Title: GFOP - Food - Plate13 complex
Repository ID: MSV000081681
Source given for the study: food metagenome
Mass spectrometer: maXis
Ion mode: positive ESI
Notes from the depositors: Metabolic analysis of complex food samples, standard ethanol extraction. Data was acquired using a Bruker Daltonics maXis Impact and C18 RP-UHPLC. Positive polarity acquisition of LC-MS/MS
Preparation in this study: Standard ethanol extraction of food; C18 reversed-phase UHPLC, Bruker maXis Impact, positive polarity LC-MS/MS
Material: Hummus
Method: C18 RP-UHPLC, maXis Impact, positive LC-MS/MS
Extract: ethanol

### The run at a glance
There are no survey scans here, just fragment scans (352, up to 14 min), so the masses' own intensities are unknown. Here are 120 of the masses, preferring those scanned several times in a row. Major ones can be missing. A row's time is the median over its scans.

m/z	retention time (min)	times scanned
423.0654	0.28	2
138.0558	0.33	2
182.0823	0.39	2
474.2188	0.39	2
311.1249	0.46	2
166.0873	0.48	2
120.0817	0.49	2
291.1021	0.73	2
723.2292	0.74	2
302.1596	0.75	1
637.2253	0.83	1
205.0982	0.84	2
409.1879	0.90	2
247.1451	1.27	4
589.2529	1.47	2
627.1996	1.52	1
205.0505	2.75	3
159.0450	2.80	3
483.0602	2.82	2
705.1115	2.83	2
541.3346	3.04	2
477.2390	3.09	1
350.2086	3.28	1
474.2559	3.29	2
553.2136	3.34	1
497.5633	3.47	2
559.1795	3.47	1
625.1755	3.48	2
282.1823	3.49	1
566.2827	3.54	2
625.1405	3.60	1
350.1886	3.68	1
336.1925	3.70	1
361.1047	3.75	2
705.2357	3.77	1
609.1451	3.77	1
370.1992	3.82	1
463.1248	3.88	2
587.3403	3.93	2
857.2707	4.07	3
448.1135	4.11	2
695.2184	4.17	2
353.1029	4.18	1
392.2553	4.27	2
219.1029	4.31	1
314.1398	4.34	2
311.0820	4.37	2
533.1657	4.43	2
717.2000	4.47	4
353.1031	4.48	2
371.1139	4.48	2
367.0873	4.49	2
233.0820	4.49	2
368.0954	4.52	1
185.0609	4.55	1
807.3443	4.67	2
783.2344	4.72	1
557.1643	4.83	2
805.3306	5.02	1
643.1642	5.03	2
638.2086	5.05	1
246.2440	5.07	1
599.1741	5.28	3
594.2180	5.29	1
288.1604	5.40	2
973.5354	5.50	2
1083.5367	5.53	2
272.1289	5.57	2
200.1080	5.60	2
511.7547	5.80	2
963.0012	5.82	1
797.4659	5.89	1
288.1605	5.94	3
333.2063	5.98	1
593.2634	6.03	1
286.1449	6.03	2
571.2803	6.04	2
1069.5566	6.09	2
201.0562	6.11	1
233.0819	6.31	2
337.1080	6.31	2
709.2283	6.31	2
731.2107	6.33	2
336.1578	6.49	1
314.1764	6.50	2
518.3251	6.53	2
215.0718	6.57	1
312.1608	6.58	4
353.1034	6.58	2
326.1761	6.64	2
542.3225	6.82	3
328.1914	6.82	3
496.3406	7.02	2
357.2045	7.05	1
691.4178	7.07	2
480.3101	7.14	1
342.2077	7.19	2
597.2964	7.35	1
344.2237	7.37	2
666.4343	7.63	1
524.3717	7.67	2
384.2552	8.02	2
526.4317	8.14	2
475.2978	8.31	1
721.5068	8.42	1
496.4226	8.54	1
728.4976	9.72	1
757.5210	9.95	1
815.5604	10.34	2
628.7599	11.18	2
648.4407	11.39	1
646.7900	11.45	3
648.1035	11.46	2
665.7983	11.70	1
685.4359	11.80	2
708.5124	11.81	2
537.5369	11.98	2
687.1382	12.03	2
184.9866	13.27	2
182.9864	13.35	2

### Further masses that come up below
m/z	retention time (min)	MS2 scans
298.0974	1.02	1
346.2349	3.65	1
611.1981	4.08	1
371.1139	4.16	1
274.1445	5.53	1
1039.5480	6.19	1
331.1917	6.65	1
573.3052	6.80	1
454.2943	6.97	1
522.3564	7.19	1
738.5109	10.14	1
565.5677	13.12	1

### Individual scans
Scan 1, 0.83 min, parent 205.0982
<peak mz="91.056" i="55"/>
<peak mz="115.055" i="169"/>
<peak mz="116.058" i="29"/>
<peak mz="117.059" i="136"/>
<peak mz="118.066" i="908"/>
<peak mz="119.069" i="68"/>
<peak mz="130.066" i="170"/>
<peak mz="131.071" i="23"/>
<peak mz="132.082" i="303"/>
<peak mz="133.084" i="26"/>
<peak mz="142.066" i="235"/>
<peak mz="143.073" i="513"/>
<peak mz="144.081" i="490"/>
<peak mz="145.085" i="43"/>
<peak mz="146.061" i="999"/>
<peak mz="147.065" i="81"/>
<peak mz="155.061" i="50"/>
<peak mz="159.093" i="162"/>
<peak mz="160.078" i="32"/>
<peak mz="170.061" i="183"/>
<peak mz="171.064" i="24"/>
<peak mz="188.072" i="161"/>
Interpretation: Level 2: Tryptophan | C11H12N2O2 | [M+H]+ | OC(=O)C(N)Cc1c[nH]c2ccccc12

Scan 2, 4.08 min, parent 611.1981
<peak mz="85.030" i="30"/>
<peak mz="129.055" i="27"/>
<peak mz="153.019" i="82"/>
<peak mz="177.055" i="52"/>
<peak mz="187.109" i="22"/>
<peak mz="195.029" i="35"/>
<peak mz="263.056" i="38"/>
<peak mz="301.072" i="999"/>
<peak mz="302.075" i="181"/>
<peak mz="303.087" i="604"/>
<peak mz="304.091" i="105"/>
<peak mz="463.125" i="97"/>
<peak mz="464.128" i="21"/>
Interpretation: Assigned product ions: 463.125 C22H23O11+, 303.087 C16H15O6+, 301.072 C16H13O6+, 153.019 C7H5O4+. [M+H]+ of C28H34O15; probably Hesperidin, COc1ccc(C2CC(=O)c3c(O)cc(OC4OC(COC5OC(C)C(O)C(O)C5O)C(O)C(O)C4O)cc3O2)cc1O or a near isomer. (p = 0.88).
Ranked candidates for C28H34O15 [M+H]+:
  Hesperidin, COc1ccc(C2CC(=O)c3c(O)cc(OC4OC(COC5OC(C)C(O)C(O)C5O)C(O)C(O)C4O)cc3O2)cc1O 43%
  Neohesperidin, COc1ccc(C2CC(=O)c3c(O)cc(OC4OC(CO)C(O)C(O)C4OC4OC(C)C(O)C(O)C4O)cc3O2)cc1O 11%
  not listed 46%

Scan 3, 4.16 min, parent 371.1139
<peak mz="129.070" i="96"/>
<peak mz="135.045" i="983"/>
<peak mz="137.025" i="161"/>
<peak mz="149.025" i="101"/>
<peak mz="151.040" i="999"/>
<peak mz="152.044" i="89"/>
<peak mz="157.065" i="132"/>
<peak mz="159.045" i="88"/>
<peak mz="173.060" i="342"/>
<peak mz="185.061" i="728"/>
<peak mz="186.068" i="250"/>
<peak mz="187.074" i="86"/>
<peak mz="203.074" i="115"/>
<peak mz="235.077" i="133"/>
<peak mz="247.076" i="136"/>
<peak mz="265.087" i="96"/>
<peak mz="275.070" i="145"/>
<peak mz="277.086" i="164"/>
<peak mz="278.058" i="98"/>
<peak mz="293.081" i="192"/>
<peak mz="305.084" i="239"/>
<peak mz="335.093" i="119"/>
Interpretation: Neutral losses: 2 H2O to 335.093. Assigned ions: 185.061 C12H9O2+, 151.040 C8H7O3+, 135.045 C8H7O2+. [M+H]+ of C20H18O7; a weak lead is Oc1c(C2OCC3C(c4ccc5c(c4)OCO5)OCC23)ccc2c1OCO2 or something close to it. (p = 0.51) Likely class: Furanoid lignans.

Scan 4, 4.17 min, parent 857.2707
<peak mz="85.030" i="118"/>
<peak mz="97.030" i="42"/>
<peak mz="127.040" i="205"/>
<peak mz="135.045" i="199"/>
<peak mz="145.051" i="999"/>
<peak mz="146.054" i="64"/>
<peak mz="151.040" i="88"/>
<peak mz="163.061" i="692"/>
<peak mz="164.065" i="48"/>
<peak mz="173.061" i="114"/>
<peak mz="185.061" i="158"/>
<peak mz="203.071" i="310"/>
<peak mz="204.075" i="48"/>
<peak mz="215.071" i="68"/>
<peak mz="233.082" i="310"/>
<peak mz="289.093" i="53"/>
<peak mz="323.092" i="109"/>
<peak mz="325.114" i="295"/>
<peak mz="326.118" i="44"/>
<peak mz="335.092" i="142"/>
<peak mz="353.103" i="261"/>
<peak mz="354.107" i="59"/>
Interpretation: Peaks explained: 163.061 C6H11O5+, 145.051 C6H9O4+. [M+H]+ of C38H48O22; a weak lead is OCC1OC(OCC2OC(Oc3cc4c(cc3C3OCC5C(c6ccc7c(c6)OCO7)OCC35)OCO4)C(OC3OC(CO)C(O)C(O)C3O)C(O)C2O)C(O)C(O)C1O or something close to it. (p = 0.52).
Ranked candidates for C38H48O22 [M+H]+:
  OCC1OC(OCC2OC(Oc3cc4c(cc3C3OCC5C(c6ccc7c(c6)OCO7)OCC35)OCO4)C(OC3OC(CO)C(O)C(O)C3O)C(O)C2O)C(O)C(O)C1O 27%
  OCC1OC(OCC2OC(Oc3cc4c(cc3C3OCC5C(c6ccc7c(c6)OCO7)OCC35)OCO4)C(O)C(OC3OC(CO)C(O)C(O)C3O)C2O)C(O)C(O)C1O 12%
  OCC1OC(OCC2OC(OCC3OC(Oc4cc5c(cc4C4OCC6C(c7ccc8c(c7)OCO8)OCC46)OCO5)C(O)C(O)C3O)C(O)C(O)C2O)C(O)C(O)C1O 7%
  not listed 54%

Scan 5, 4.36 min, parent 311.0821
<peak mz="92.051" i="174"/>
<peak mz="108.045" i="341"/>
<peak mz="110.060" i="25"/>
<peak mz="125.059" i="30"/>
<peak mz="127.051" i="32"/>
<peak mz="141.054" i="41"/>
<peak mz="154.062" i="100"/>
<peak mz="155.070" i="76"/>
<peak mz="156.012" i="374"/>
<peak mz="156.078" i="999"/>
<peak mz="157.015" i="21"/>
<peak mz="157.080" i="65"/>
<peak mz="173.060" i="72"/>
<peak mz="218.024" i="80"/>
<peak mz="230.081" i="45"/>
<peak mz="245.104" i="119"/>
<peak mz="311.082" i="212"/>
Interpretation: Fragments: 245.104 C12H13N4O2+, 156.078 C6H10N3O2+, 156.012 C6H6NO2S+, 154.062 C6H8N3O2+, 108.045 C6H6NO+, 92.051 C6H6N+. [M+H]+ of C12H14N4O4S, probably Sulfadimethoxine, COc1cc(NS(=O)(=O)c2ccc(N)cc2)nc(OC)n1. (p = 0.79). Likely class: Benzene and substituted derivatives.
Ranked candidates for C12H14N4O4S [M+H]+:
  Sulfadimethoxine, COc1cc(NS(=O)(=O)c2ccc(N)cc2)nc(OC)n1 79%
  sulphamoprine, COc1cc(OC)nc(NS(=O)(=O)c2ccc(N)cc2)n1 9%
  Sulfadoxine, COc1ncnc(NS(=O)(=O)c2ccc(N)cc2)c1OC 5%
  not listed 7%

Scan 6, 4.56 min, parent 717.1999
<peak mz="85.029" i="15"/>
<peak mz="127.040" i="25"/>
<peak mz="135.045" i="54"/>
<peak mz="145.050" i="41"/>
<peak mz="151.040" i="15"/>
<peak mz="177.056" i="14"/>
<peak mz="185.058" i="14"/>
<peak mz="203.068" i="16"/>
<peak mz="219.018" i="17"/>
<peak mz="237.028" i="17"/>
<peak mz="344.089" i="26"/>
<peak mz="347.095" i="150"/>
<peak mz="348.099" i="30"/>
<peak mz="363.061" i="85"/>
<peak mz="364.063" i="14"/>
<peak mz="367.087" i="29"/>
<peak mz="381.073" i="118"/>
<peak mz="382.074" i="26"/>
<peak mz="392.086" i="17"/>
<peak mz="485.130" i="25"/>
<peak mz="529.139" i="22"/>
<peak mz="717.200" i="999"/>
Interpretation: Fragment formulas: 367.087 C11H20NaO12+, 145.050 C6H9O4+, 135.045 C8H7O2+, 127.040 C6H7O3+. [M+Na]+ of C32H38O17; a weak lead is Sesaminol glucosyl-(1->2)-glucoside, OCC1OC(OC2C(Oc3cc4c(cc3C3OCC5C(c6ccc7c(c6)OCO7)OCC35)OCO4)OC(CO)C(O)C2O)C(O)C(O)C1O or something close to it. (p = 0.52).
Ranked candidates for C32H38O17 [M+Na]+:
  Sesaminol glucosyl-(1->2)-glucoside, OCC1OC(OC2C(Oc3cc4c(cc3C3OCC5C(c6ccc7c(c6)OCO7)OCC35)OCO4)OC(CO)C(O)C2O)C(O)C(O)C1O 20%
  Neocuscutoside C, OCC1OC(OCC2OC(Oc3cc4c(cc3C3OCC5C(c6ccc7c(c6)OCO7)OCC35)OCO4)C(O)C(O)C2O)C(O)C(O)C1O 5%
  OCC1OC(OC2C(CO)OC(Oc3cc4c(cc3C3OCC5C(c6ccc7c(c6)OCO7)OCC35)OCO4)C(O)C2O)C(O)C(O)C1O 4%
  OCC1OC(OC2C(O)C(CO)OC(Oc3cc4c(cc3C3OCC5C(c6ccc7c(c6)OCO7)OCC35)OCO4)C2O)C(O)C(O)C1O 4%
  not listed 67%

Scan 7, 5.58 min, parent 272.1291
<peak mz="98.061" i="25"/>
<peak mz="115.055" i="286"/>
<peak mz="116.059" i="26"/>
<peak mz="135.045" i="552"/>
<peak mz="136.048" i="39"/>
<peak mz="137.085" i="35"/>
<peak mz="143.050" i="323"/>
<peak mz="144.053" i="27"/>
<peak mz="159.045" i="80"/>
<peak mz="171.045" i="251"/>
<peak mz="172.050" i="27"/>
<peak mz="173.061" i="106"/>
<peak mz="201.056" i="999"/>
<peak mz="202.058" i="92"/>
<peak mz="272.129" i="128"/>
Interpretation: Fragment formulas: 201.056 C12H9O3+, 143.050 C10H7O+, 135.045 C8H7O2+, 115.055 C9H7+. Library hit: Piperyline; C16H17NO3; [M+H]+; c1(C=CC=CC(=O)N2CCCC2)ccc2c(c1)OCO2.

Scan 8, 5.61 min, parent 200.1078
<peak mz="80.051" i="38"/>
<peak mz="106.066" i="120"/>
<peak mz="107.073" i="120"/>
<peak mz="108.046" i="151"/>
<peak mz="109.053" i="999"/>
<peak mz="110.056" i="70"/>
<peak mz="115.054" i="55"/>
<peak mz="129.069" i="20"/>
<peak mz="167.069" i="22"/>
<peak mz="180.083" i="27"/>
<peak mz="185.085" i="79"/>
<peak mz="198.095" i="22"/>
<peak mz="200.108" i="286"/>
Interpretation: Assigned product ions: 108.046 C6H6NO+, 106.066 C7H8N+. [M+H]+ of C13H13NO; a weak lead is 3-(4-methylanilino)phenol, Cc1ccc(Nc2cccc(O)c2)cc1 or something close to it. (p = 0.50) Likely class: Benzene and substituted derivatives.

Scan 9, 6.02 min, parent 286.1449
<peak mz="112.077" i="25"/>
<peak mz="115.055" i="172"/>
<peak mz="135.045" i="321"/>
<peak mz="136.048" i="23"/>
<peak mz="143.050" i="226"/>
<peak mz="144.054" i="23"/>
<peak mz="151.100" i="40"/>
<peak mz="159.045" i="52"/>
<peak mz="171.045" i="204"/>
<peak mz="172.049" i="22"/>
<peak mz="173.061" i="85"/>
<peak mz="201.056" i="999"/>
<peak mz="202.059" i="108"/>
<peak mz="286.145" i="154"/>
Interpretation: Piperine, C17H19NO3, [M+H]+, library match (level 2). SMILES N1(C(=O)C=CC=Cc2ccc3c(c2)OCO3)CCCCC1

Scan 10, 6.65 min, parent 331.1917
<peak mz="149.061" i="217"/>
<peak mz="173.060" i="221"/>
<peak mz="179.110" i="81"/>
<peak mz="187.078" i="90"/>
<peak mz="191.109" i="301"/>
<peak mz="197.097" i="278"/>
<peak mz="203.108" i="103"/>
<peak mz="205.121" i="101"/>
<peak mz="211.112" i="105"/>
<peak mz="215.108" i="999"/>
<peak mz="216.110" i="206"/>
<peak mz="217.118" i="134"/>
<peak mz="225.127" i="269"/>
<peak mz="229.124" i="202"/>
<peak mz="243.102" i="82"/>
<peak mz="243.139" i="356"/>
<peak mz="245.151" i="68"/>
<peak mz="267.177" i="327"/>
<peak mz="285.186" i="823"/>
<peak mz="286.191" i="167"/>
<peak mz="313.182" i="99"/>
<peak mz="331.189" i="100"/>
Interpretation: Tentative: carnosol (C20H26O4, [M+H]+), CC(C)c1cc2c(c(O)c1O)C13CCCC(C)(C)C1CC2OC3=O, or a close isomer.

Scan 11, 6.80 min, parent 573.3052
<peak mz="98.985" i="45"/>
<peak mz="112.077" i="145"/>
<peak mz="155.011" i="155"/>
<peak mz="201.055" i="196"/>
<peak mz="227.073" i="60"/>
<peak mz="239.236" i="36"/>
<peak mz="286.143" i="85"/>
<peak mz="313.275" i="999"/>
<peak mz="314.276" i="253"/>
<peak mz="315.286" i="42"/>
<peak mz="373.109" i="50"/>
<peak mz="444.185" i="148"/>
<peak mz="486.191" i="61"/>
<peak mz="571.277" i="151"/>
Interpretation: Fragment formulas: 313.275 C19H37O3+, 201.055 C12H9O3+. Likely the lipid LPI 16:0 (C25H49O12P, [M+H]+). (p = 0.84)

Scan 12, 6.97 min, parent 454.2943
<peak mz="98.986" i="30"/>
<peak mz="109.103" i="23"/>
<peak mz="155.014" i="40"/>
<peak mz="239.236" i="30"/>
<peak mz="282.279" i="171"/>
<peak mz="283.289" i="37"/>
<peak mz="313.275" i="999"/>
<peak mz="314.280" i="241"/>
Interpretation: Peaks explained: 313.275 C19H37O3+, 282.279 C18H36NO+. Level 3: LPE 16:0 | C21H44NO7P | [M+H]+.

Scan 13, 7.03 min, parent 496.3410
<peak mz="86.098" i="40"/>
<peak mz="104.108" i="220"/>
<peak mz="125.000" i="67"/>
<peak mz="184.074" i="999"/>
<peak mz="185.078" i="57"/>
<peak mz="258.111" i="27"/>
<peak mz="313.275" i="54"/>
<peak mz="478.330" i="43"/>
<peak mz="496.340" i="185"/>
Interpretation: Assigned ions: 313.275 C19H37O3+, 184.074 C5H15NO4P+, 125.000 C2H6O4P+, 104.108 C5H14NO+. Level 3: LPC 16:0 | C24H50NO7P | [M+H]+. The spectrum gives chain length, not branching or attachment site.

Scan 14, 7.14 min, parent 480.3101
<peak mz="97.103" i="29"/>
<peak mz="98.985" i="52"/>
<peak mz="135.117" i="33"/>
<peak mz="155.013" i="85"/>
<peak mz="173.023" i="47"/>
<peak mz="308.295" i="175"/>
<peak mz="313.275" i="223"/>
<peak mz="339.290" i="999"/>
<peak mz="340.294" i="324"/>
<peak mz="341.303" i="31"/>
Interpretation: Assigned product ions: 339.290 C21H39O3+, 313.275 C19H37O3+, 308.295 C20H38NO+, 98.985 H4O4P+. Level 3: LPE 18:1 | C23H46NO7P | [M+H]+. Double-bond position and branching are not determined.

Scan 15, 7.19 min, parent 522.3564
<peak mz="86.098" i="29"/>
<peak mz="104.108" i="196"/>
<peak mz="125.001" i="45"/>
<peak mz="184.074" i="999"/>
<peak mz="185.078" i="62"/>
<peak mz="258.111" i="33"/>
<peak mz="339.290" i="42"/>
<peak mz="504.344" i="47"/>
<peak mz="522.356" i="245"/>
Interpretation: Fragments: 339.290 C21H39O3+, 184.074 C5H15NO4P+, 125.001 C2H6O4P+, 104.108 C5H14NO+. Fragments are those of a lysophosphatidylcholine. Mass fits LPC 18:1, C26H52NO7P, as [M+H]+.

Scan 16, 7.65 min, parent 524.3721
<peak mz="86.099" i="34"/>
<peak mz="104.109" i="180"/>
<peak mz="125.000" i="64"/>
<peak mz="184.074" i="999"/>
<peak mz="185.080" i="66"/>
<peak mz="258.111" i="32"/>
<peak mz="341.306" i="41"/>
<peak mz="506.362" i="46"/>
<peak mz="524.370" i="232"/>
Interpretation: Assigned product ions: 184.074 C5H15NO4P+, 125.000 C2H6O4P+. [M+H]+ of LPC 18:0, C26H54NO7P (rule-based lipid annotation).

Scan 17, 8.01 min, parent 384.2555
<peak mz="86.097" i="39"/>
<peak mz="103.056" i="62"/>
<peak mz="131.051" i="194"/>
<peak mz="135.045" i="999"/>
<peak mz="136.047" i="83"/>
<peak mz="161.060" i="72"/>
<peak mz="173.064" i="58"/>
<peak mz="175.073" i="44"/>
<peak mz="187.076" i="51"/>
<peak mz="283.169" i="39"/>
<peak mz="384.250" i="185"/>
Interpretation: Peaks explained: 187.076 C12H11O2+, 161.060 C10H9O2+, 135.045 C8H7O2+, 131.051 C9H7O+, 103.056 C8H7+, 86.097 C5H12N+. Level 2: guineensine | C24H33NO3 | [M+H]+ | CC(C)CNC(=O)C=CC=CCCCCCCC=Cc1ccc2c(c1)OCO2 The spectrum does not place double bonds or branches.

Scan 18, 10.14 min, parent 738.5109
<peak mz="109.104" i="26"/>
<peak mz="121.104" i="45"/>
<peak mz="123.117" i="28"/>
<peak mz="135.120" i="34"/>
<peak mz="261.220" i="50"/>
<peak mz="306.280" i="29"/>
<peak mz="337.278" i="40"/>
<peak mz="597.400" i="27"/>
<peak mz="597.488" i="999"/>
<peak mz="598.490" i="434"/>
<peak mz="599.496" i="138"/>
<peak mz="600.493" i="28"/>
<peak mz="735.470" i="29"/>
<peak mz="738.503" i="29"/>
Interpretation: Fragments are those of a phosphatidylethanolamine. Mass fits PE 36:5, C41H72NO8P, as [M+H]+.

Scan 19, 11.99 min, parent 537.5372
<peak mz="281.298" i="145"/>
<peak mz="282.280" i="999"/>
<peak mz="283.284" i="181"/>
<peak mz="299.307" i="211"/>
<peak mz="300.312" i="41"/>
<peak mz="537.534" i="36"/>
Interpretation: Fragment formulas: 299.307 C18H39N2O+, 282.280 C18H36NO+, 281.298 C18H37N2+. [M+H]+ of C34H68N2O2; a weak lead is N-[2-(hexadecanoylamino)ethyl]hexadecanamide, CCCCCCCCCCCCCCCC(=O)NCCNC(=O)CCCCCCCCCCCCCCC or something close to it. (p = 0.68)

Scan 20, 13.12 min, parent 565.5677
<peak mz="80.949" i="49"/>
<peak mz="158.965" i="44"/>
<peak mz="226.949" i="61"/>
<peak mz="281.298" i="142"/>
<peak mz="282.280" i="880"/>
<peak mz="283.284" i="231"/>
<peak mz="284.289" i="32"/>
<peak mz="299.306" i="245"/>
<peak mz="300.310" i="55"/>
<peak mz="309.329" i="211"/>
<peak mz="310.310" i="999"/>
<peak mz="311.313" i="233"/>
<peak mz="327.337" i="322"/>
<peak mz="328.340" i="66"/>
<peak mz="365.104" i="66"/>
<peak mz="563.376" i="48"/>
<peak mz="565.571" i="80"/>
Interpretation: [M+H]+ of C36H72N2O2; probably N-[2-(hexadecanoylamino)ethyl]octadecanamide, CCCCCCCCCCCCCCCCCC(=O)NCCNC(=O)CCCCCCCCCCCCCCC or a near isomer. A better scan would help confirm this. (p = 0.71)

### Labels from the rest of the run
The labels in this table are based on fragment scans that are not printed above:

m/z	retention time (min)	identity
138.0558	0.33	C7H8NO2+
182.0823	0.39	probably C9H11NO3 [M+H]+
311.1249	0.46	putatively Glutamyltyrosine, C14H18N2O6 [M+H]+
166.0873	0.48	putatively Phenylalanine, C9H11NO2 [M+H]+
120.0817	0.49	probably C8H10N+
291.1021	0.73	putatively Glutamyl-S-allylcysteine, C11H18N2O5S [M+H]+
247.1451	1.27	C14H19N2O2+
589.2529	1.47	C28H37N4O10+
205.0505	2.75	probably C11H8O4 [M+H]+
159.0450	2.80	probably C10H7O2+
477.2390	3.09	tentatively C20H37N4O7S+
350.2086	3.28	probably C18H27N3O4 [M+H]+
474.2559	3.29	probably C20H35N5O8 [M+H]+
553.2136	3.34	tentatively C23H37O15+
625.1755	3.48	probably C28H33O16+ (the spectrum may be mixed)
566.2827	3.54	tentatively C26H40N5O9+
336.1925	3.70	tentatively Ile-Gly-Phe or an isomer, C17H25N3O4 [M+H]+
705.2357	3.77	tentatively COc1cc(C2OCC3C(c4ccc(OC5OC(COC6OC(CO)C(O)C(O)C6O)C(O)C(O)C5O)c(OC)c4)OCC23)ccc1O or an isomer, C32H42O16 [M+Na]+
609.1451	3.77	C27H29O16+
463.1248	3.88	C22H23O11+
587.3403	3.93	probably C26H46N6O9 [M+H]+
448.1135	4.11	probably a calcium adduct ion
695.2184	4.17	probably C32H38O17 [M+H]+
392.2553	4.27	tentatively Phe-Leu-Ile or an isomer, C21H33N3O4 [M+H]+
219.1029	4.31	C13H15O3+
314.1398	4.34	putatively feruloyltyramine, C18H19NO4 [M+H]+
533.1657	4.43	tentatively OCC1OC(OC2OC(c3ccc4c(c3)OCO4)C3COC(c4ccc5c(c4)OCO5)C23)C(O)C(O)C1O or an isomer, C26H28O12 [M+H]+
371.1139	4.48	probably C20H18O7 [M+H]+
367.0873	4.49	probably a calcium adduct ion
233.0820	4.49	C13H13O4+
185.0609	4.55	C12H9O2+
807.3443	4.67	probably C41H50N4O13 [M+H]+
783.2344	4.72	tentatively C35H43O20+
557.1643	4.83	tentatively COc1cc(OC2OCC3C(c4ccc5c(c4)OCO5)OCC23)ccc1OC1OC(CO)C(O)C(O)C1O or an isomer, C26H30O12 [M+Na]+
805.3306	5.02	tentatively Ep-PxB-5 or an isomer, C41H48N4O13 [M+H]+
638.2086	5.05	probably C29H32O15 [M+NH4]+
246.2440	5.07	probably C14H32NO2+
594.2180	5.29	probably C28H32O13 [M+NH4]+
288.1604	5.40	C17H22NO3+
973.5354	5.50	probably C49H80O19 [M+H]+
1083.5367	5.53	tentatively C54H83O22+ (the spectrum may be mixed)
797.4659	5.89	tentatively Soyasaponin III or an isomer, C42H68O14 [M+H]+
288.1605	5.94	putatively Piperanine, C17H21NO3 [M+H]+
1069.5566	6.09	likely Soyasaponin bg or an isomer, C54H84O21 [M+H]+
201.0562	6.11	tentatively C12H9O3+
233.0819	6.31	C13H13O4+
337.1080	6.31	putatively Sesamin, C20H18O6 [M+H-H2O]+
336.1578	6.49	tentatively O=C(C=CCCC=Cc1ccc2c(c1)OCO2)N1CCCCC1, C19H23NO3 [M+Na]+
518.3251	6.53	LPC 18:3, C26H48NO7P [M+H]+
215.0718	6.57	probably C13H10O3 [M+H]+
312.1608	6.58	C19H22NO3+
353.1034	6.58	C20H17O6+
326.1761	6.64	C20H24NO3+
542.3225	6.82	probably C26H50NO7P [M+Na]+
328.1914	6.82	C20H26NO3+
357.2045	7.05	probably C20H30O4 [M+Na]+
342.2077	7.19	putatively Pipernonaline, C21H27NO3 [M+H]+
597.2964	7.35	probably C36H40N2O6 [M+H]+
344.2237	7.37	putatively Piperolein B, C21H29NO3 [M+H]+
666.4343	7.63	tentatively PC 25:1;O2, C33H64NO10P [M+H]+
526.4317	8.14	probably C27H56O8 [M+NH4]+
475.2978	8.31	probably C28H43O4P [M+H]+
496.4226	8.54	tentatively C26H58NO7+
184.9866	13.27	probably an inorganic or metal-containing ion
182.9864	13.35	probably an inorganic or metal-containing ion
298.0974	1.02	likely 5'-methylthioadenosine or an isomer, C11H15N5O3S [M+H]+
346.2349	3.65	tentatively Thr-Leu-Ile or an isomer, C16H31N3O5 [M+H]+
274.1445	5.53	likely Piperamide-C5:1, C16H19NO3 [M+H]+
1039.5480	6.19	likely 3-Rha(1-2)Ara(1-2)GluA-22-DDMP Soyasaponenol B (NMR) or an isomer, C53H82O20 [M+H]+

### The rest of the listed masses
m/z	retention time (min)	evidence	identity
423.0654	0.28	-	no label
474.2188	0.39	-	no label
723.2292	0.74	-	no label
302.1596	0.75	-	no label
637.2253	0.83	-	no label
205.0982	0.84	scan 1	putatively Tryptophan, C11H12N2O2 [M+H]+
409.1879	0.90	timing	probably [2M+H]+ of the molecule that gives 205.0982 (putatively Tryptophan)
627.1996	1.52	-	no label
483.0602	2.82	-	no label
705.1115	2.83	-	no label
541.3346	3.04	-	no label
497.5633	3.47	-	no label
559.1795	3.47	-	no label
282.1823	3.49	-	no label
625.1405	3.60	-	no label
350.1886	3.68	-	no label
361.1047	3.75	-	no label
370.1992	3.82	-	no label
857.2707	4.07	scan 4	tentatively OCC1OC(OCC2OC(Oc3cc4c(cc3C3OCC5C(c6ccc7c(c6)OCO7)OCC35)OCO4)C(OC3OC(CO)C(O)C(O)C3O)C(O)C2O)C(O)C(O)C1O or an isomer, C38H48O22 [M+H]+
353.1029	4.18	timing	probably [M+H-H2O]+ of the molecule that gives 371.1139 (C20H18O7)
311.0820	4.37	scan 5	likely Sulfadimethoxine, C12H14N4O4S [M+H]+, often an added standard
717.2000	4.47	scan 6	tentatively Sesaminol glucosyl-(1->2)-glucoside or an isomer, C32H38O17 [M+Na]+
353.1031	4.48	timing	probably [M+H-H2O]+ of the molecule that gives 371.1139 (C20H18O7)
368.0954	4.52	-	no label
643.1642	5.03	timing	probably [M+Na]+ of the molecule that gives 638.2086 (C29H32O15)
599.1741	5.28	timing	probably [M+Na]+ of the molecule that gives 594.2180 (C28H32O13)
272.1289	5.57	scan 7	putatively Piperyline, C16H17NO3 [M+H]+
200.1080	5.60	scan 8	tentatively 3-(4-methylanilino)phenol or an isomer, C13H13NO [M+H]+
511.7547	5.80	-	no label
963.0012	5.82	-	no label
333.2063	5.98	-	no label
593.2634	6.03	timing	probably [2M+Na]+ of the molecule that gives 286.1449 (putatively Piperine)
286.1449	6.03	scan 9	putatively Piperine, C17H19NO3 [M+H]+
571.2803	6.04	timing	probably [2M+H]+ of the molecule that gives 286.1449 (putatively Piperine)
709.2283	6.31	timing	probably [2M+H]+ of the molecule that gives 337.1080 (putatively Sesamin)
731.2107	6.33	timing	probably [2M+Na]+ of the molecule that gives 337.1080 (putatively Sesamin)
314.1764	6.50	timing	probably [M+H]+ of the molecule that gives 336.1578 (tentatively O=C(C=CCCC=Cc1ccc2c(c1)OCO2)N1CCCCC1)
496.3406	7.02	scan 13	LPC 16:0, C24H50NO7P [M+H]+
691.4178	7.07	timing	probably [2M+Na]+ of the molecule that gives 357.2045 (C20H30O4)
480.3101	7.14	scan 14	LPE 18:1, C23H46NO7P [M+H]+
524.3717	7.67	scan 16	LPC 18:0, C26H54NO7P [M+H]+
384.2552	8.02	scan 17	putatively guineensine or an isomer, C24H33NO3 [M+H]+
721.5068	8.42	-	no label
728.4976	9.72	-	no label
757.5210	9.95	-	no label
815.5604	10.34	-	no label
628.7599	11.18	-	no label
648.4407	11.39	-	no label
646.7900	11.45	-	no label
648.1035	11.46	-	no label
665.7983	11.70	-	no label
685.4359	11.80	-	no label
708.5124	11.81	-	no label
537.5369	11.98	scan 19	tentatively N-[2-(hexadecanoylamino)ethyl]hexadecanamide or an isomer, C34H68N2O2 [M+H]+, usually a lab contaminant
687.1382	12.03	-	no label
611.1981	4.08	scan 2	likely Hesperidin or an isomer, C28H34O15 [M+H]+
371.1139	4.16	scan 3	tentatively Oc1c(C2OCC3C(c4ccc5c(c4)OCO5)OCC23)ccc2c1OCO2 or an isomer, C20H18O7 [M+H]+
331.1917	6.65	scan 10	tentatively carnosol or an isomer, C20H26O4 [M+H]+
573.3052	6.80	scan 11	likely LPI 16:0, C25H49O12P [M+H]+
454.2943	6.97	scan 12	LPE 16:0, C21H44NO7P [M+H]+
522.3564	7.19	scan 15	LPC 18:1, C26H52NO7P [M+H]+
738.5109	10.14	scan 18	PE 36:5, C41H72NO8P [M+H]+
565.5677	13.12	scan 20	likely N-[2-(hexadecanoylamino)ethyl]octadecanamide or an isomer, C36H72N2O2 [M+H]+, usually a lab contaminant

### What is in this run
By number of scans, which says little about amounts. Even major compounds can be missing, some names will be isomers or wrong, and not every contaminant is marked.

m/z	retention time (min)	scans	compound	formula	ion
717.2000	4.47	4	tentatively Sesaminol glucosyl-(1->2)-glucoside or an isomer	C32H38O17	[M+Na]+
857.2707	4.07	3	tentatively OCC1OC(OCC2OC(Oc3cc4c(cc3C3OCC5C(c6ccc7c(c6)OCO7)OCC35)OCO4)C(OC3OC(CO)C(O)C(O)C3O)C(O)C2O)C(O)C(O)C1O or an isomer	C38H48O22	[M+H]+
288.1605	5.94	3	putatively Piperanine	C17H21NO3	[M+H]+
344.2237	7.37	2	putatively Piperolein B	C21H29NO3	[M+H]+
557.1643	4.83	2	tentatively COc1cc(OC2OCC3C(c4ccc5c(c4)OCO5)OCC23)ccc1OC1OC(CO)C(O)C(O)C1O or an isomer	C26H30O12	[M+Na]+
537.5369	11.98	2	tentatively N-[2-(hexadecanoylamino)ethyl]hexadecanamide or an isomer, usually a lab contaminant	C34H68N2O2	[M+H]+
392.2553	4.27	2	tentatively Phe-Leu-Ile or an isomer	C21H33N3O4	[M+H]+
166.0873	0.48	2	putatively Phenylalanine	C9H11NO2	[M+H]+
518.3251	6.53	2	LPC 18:3	C26H48NO7P	[M+H]+
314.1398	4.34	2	putatively feruloyltyramine	C18H19NO4	[M+H]+
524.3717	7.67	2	LPC 18:0	C26H54NO7P	[M+H]+
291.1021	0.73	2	putatively Glutamyl-S-allylcysteine	C11H18N2O5S	[M+H]+
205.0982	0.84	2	putatively Tryptophan	C11H12N2O2	[M+H]+
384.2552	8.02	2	putatively guineensine or an isomer	C24H33NO3	[M+H]+
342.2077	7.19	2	putatively Pipernonaline	C21H27NO3	[M+H]+
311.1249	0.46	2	putatively Glutamyltyrosine	C14H18N2O6	[M+H]+
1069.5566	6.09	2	likely Soyasaponin bg or an isomer	C54H84O21	[M+H]+
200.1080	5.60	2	tentatively 3-(4-methylanilino)phenol or an isomer	C13H13NO	[M+H]+
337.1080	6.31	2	putatively Sesamin	C20H18O6	[M+H-H2O]+
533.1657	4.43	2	tentatively OCC1OC(OC2OC(c3ccc4c(c3)OCO4)C3COC(c4ccc5c(c4)OCO5)C23)C(O)C(O)C1O or an isomer	C26H28O12	[M+H]+
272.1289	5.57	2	putatively Piperyline	C16H17NO3	[M+H]+
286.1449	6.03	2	putatively Piperine	C17H19NO3	[M+H]+
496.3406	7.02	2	LPC 16:0	C24H50NO7P	[M+H]+
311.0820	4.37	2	likely Sulfadimethoxine, often an added standard	C12H14N4O4S	[M+H]+
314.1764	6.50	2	tentatively O=C(C=CCCC=Cc1ccc2c(c1)OCO2)N1CCCCC1	C19H23NO3	probably [M+H]+
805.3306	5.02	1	tentatively Ep-PxB-5 or an isomer	C41H48N4O13	[M+H]+
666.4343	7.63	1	tentatively PC 25:1;O2	C33H64NO10P	[M+H]+
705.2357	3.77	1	tentatively COc1cc(C2OCC3C(c4ccc(OC5OC(COC6OC(CO)C(O)C(O)C6O)C(O)C(O)C5O)c(OC)c4)OCC23)ccc1O or an isomer	C32H42O16	[M+Na]+
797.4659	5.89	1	tentatively Soyasaponin III or an isomer	C42H68O14	[M+H]+
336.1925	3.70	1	tentatively Ile-Gly-Phe or an isomer	C17H25N3O4	[M+H]+
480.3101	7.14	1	LPE 18:1	C23H46NO7P	[M+H]+
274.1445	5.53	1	likely Piperamide-C5:1	C16H19NO3	[M+H]+
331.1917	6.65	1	tentatively carnosol or an isomer	C20H26O4	[M+H]+
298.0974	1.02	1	likely 5'-methylthioadenosine or an isomer	C11H15N5O3S	[M+H]+
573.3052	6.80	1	likely LPI 16:0	C25H49O12P	[M+H]+
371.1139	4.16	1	tentatively Oc1c(C2OCC3C(c4ccc5c(c4)OCO5)OCC23)ccc2c1OCO2 or an isomer	C20H18O7	[M+H]+
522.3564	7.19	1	LPC 18:1	C26H52NO7P	[M+H]+
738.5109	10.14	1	PE 36:5	C41H72NO8P	[M+H]+
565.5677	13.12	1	likely N-[2-(hexadecanoylamino)ethyl]octadecanamide or an isomer, usually a lab contaminant	C36H72N2O2	[M+H]+
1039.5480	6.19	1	likely 3-Rha(1-2)Ara(1-2)GluA-22-DDMP Soyasaponenol B (NMR) or an isomer	C53H82O20	[M+H]+
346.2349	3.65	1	tentatively Thr-Leu-Ile or an isomer	C16H31N3O5	[M+H]+
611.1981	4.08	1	likely Hesperidin or an isomer	C28H34O15	[M+H]+
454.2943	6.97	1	LPE 16:0	C21H44NO7P	[M+H]+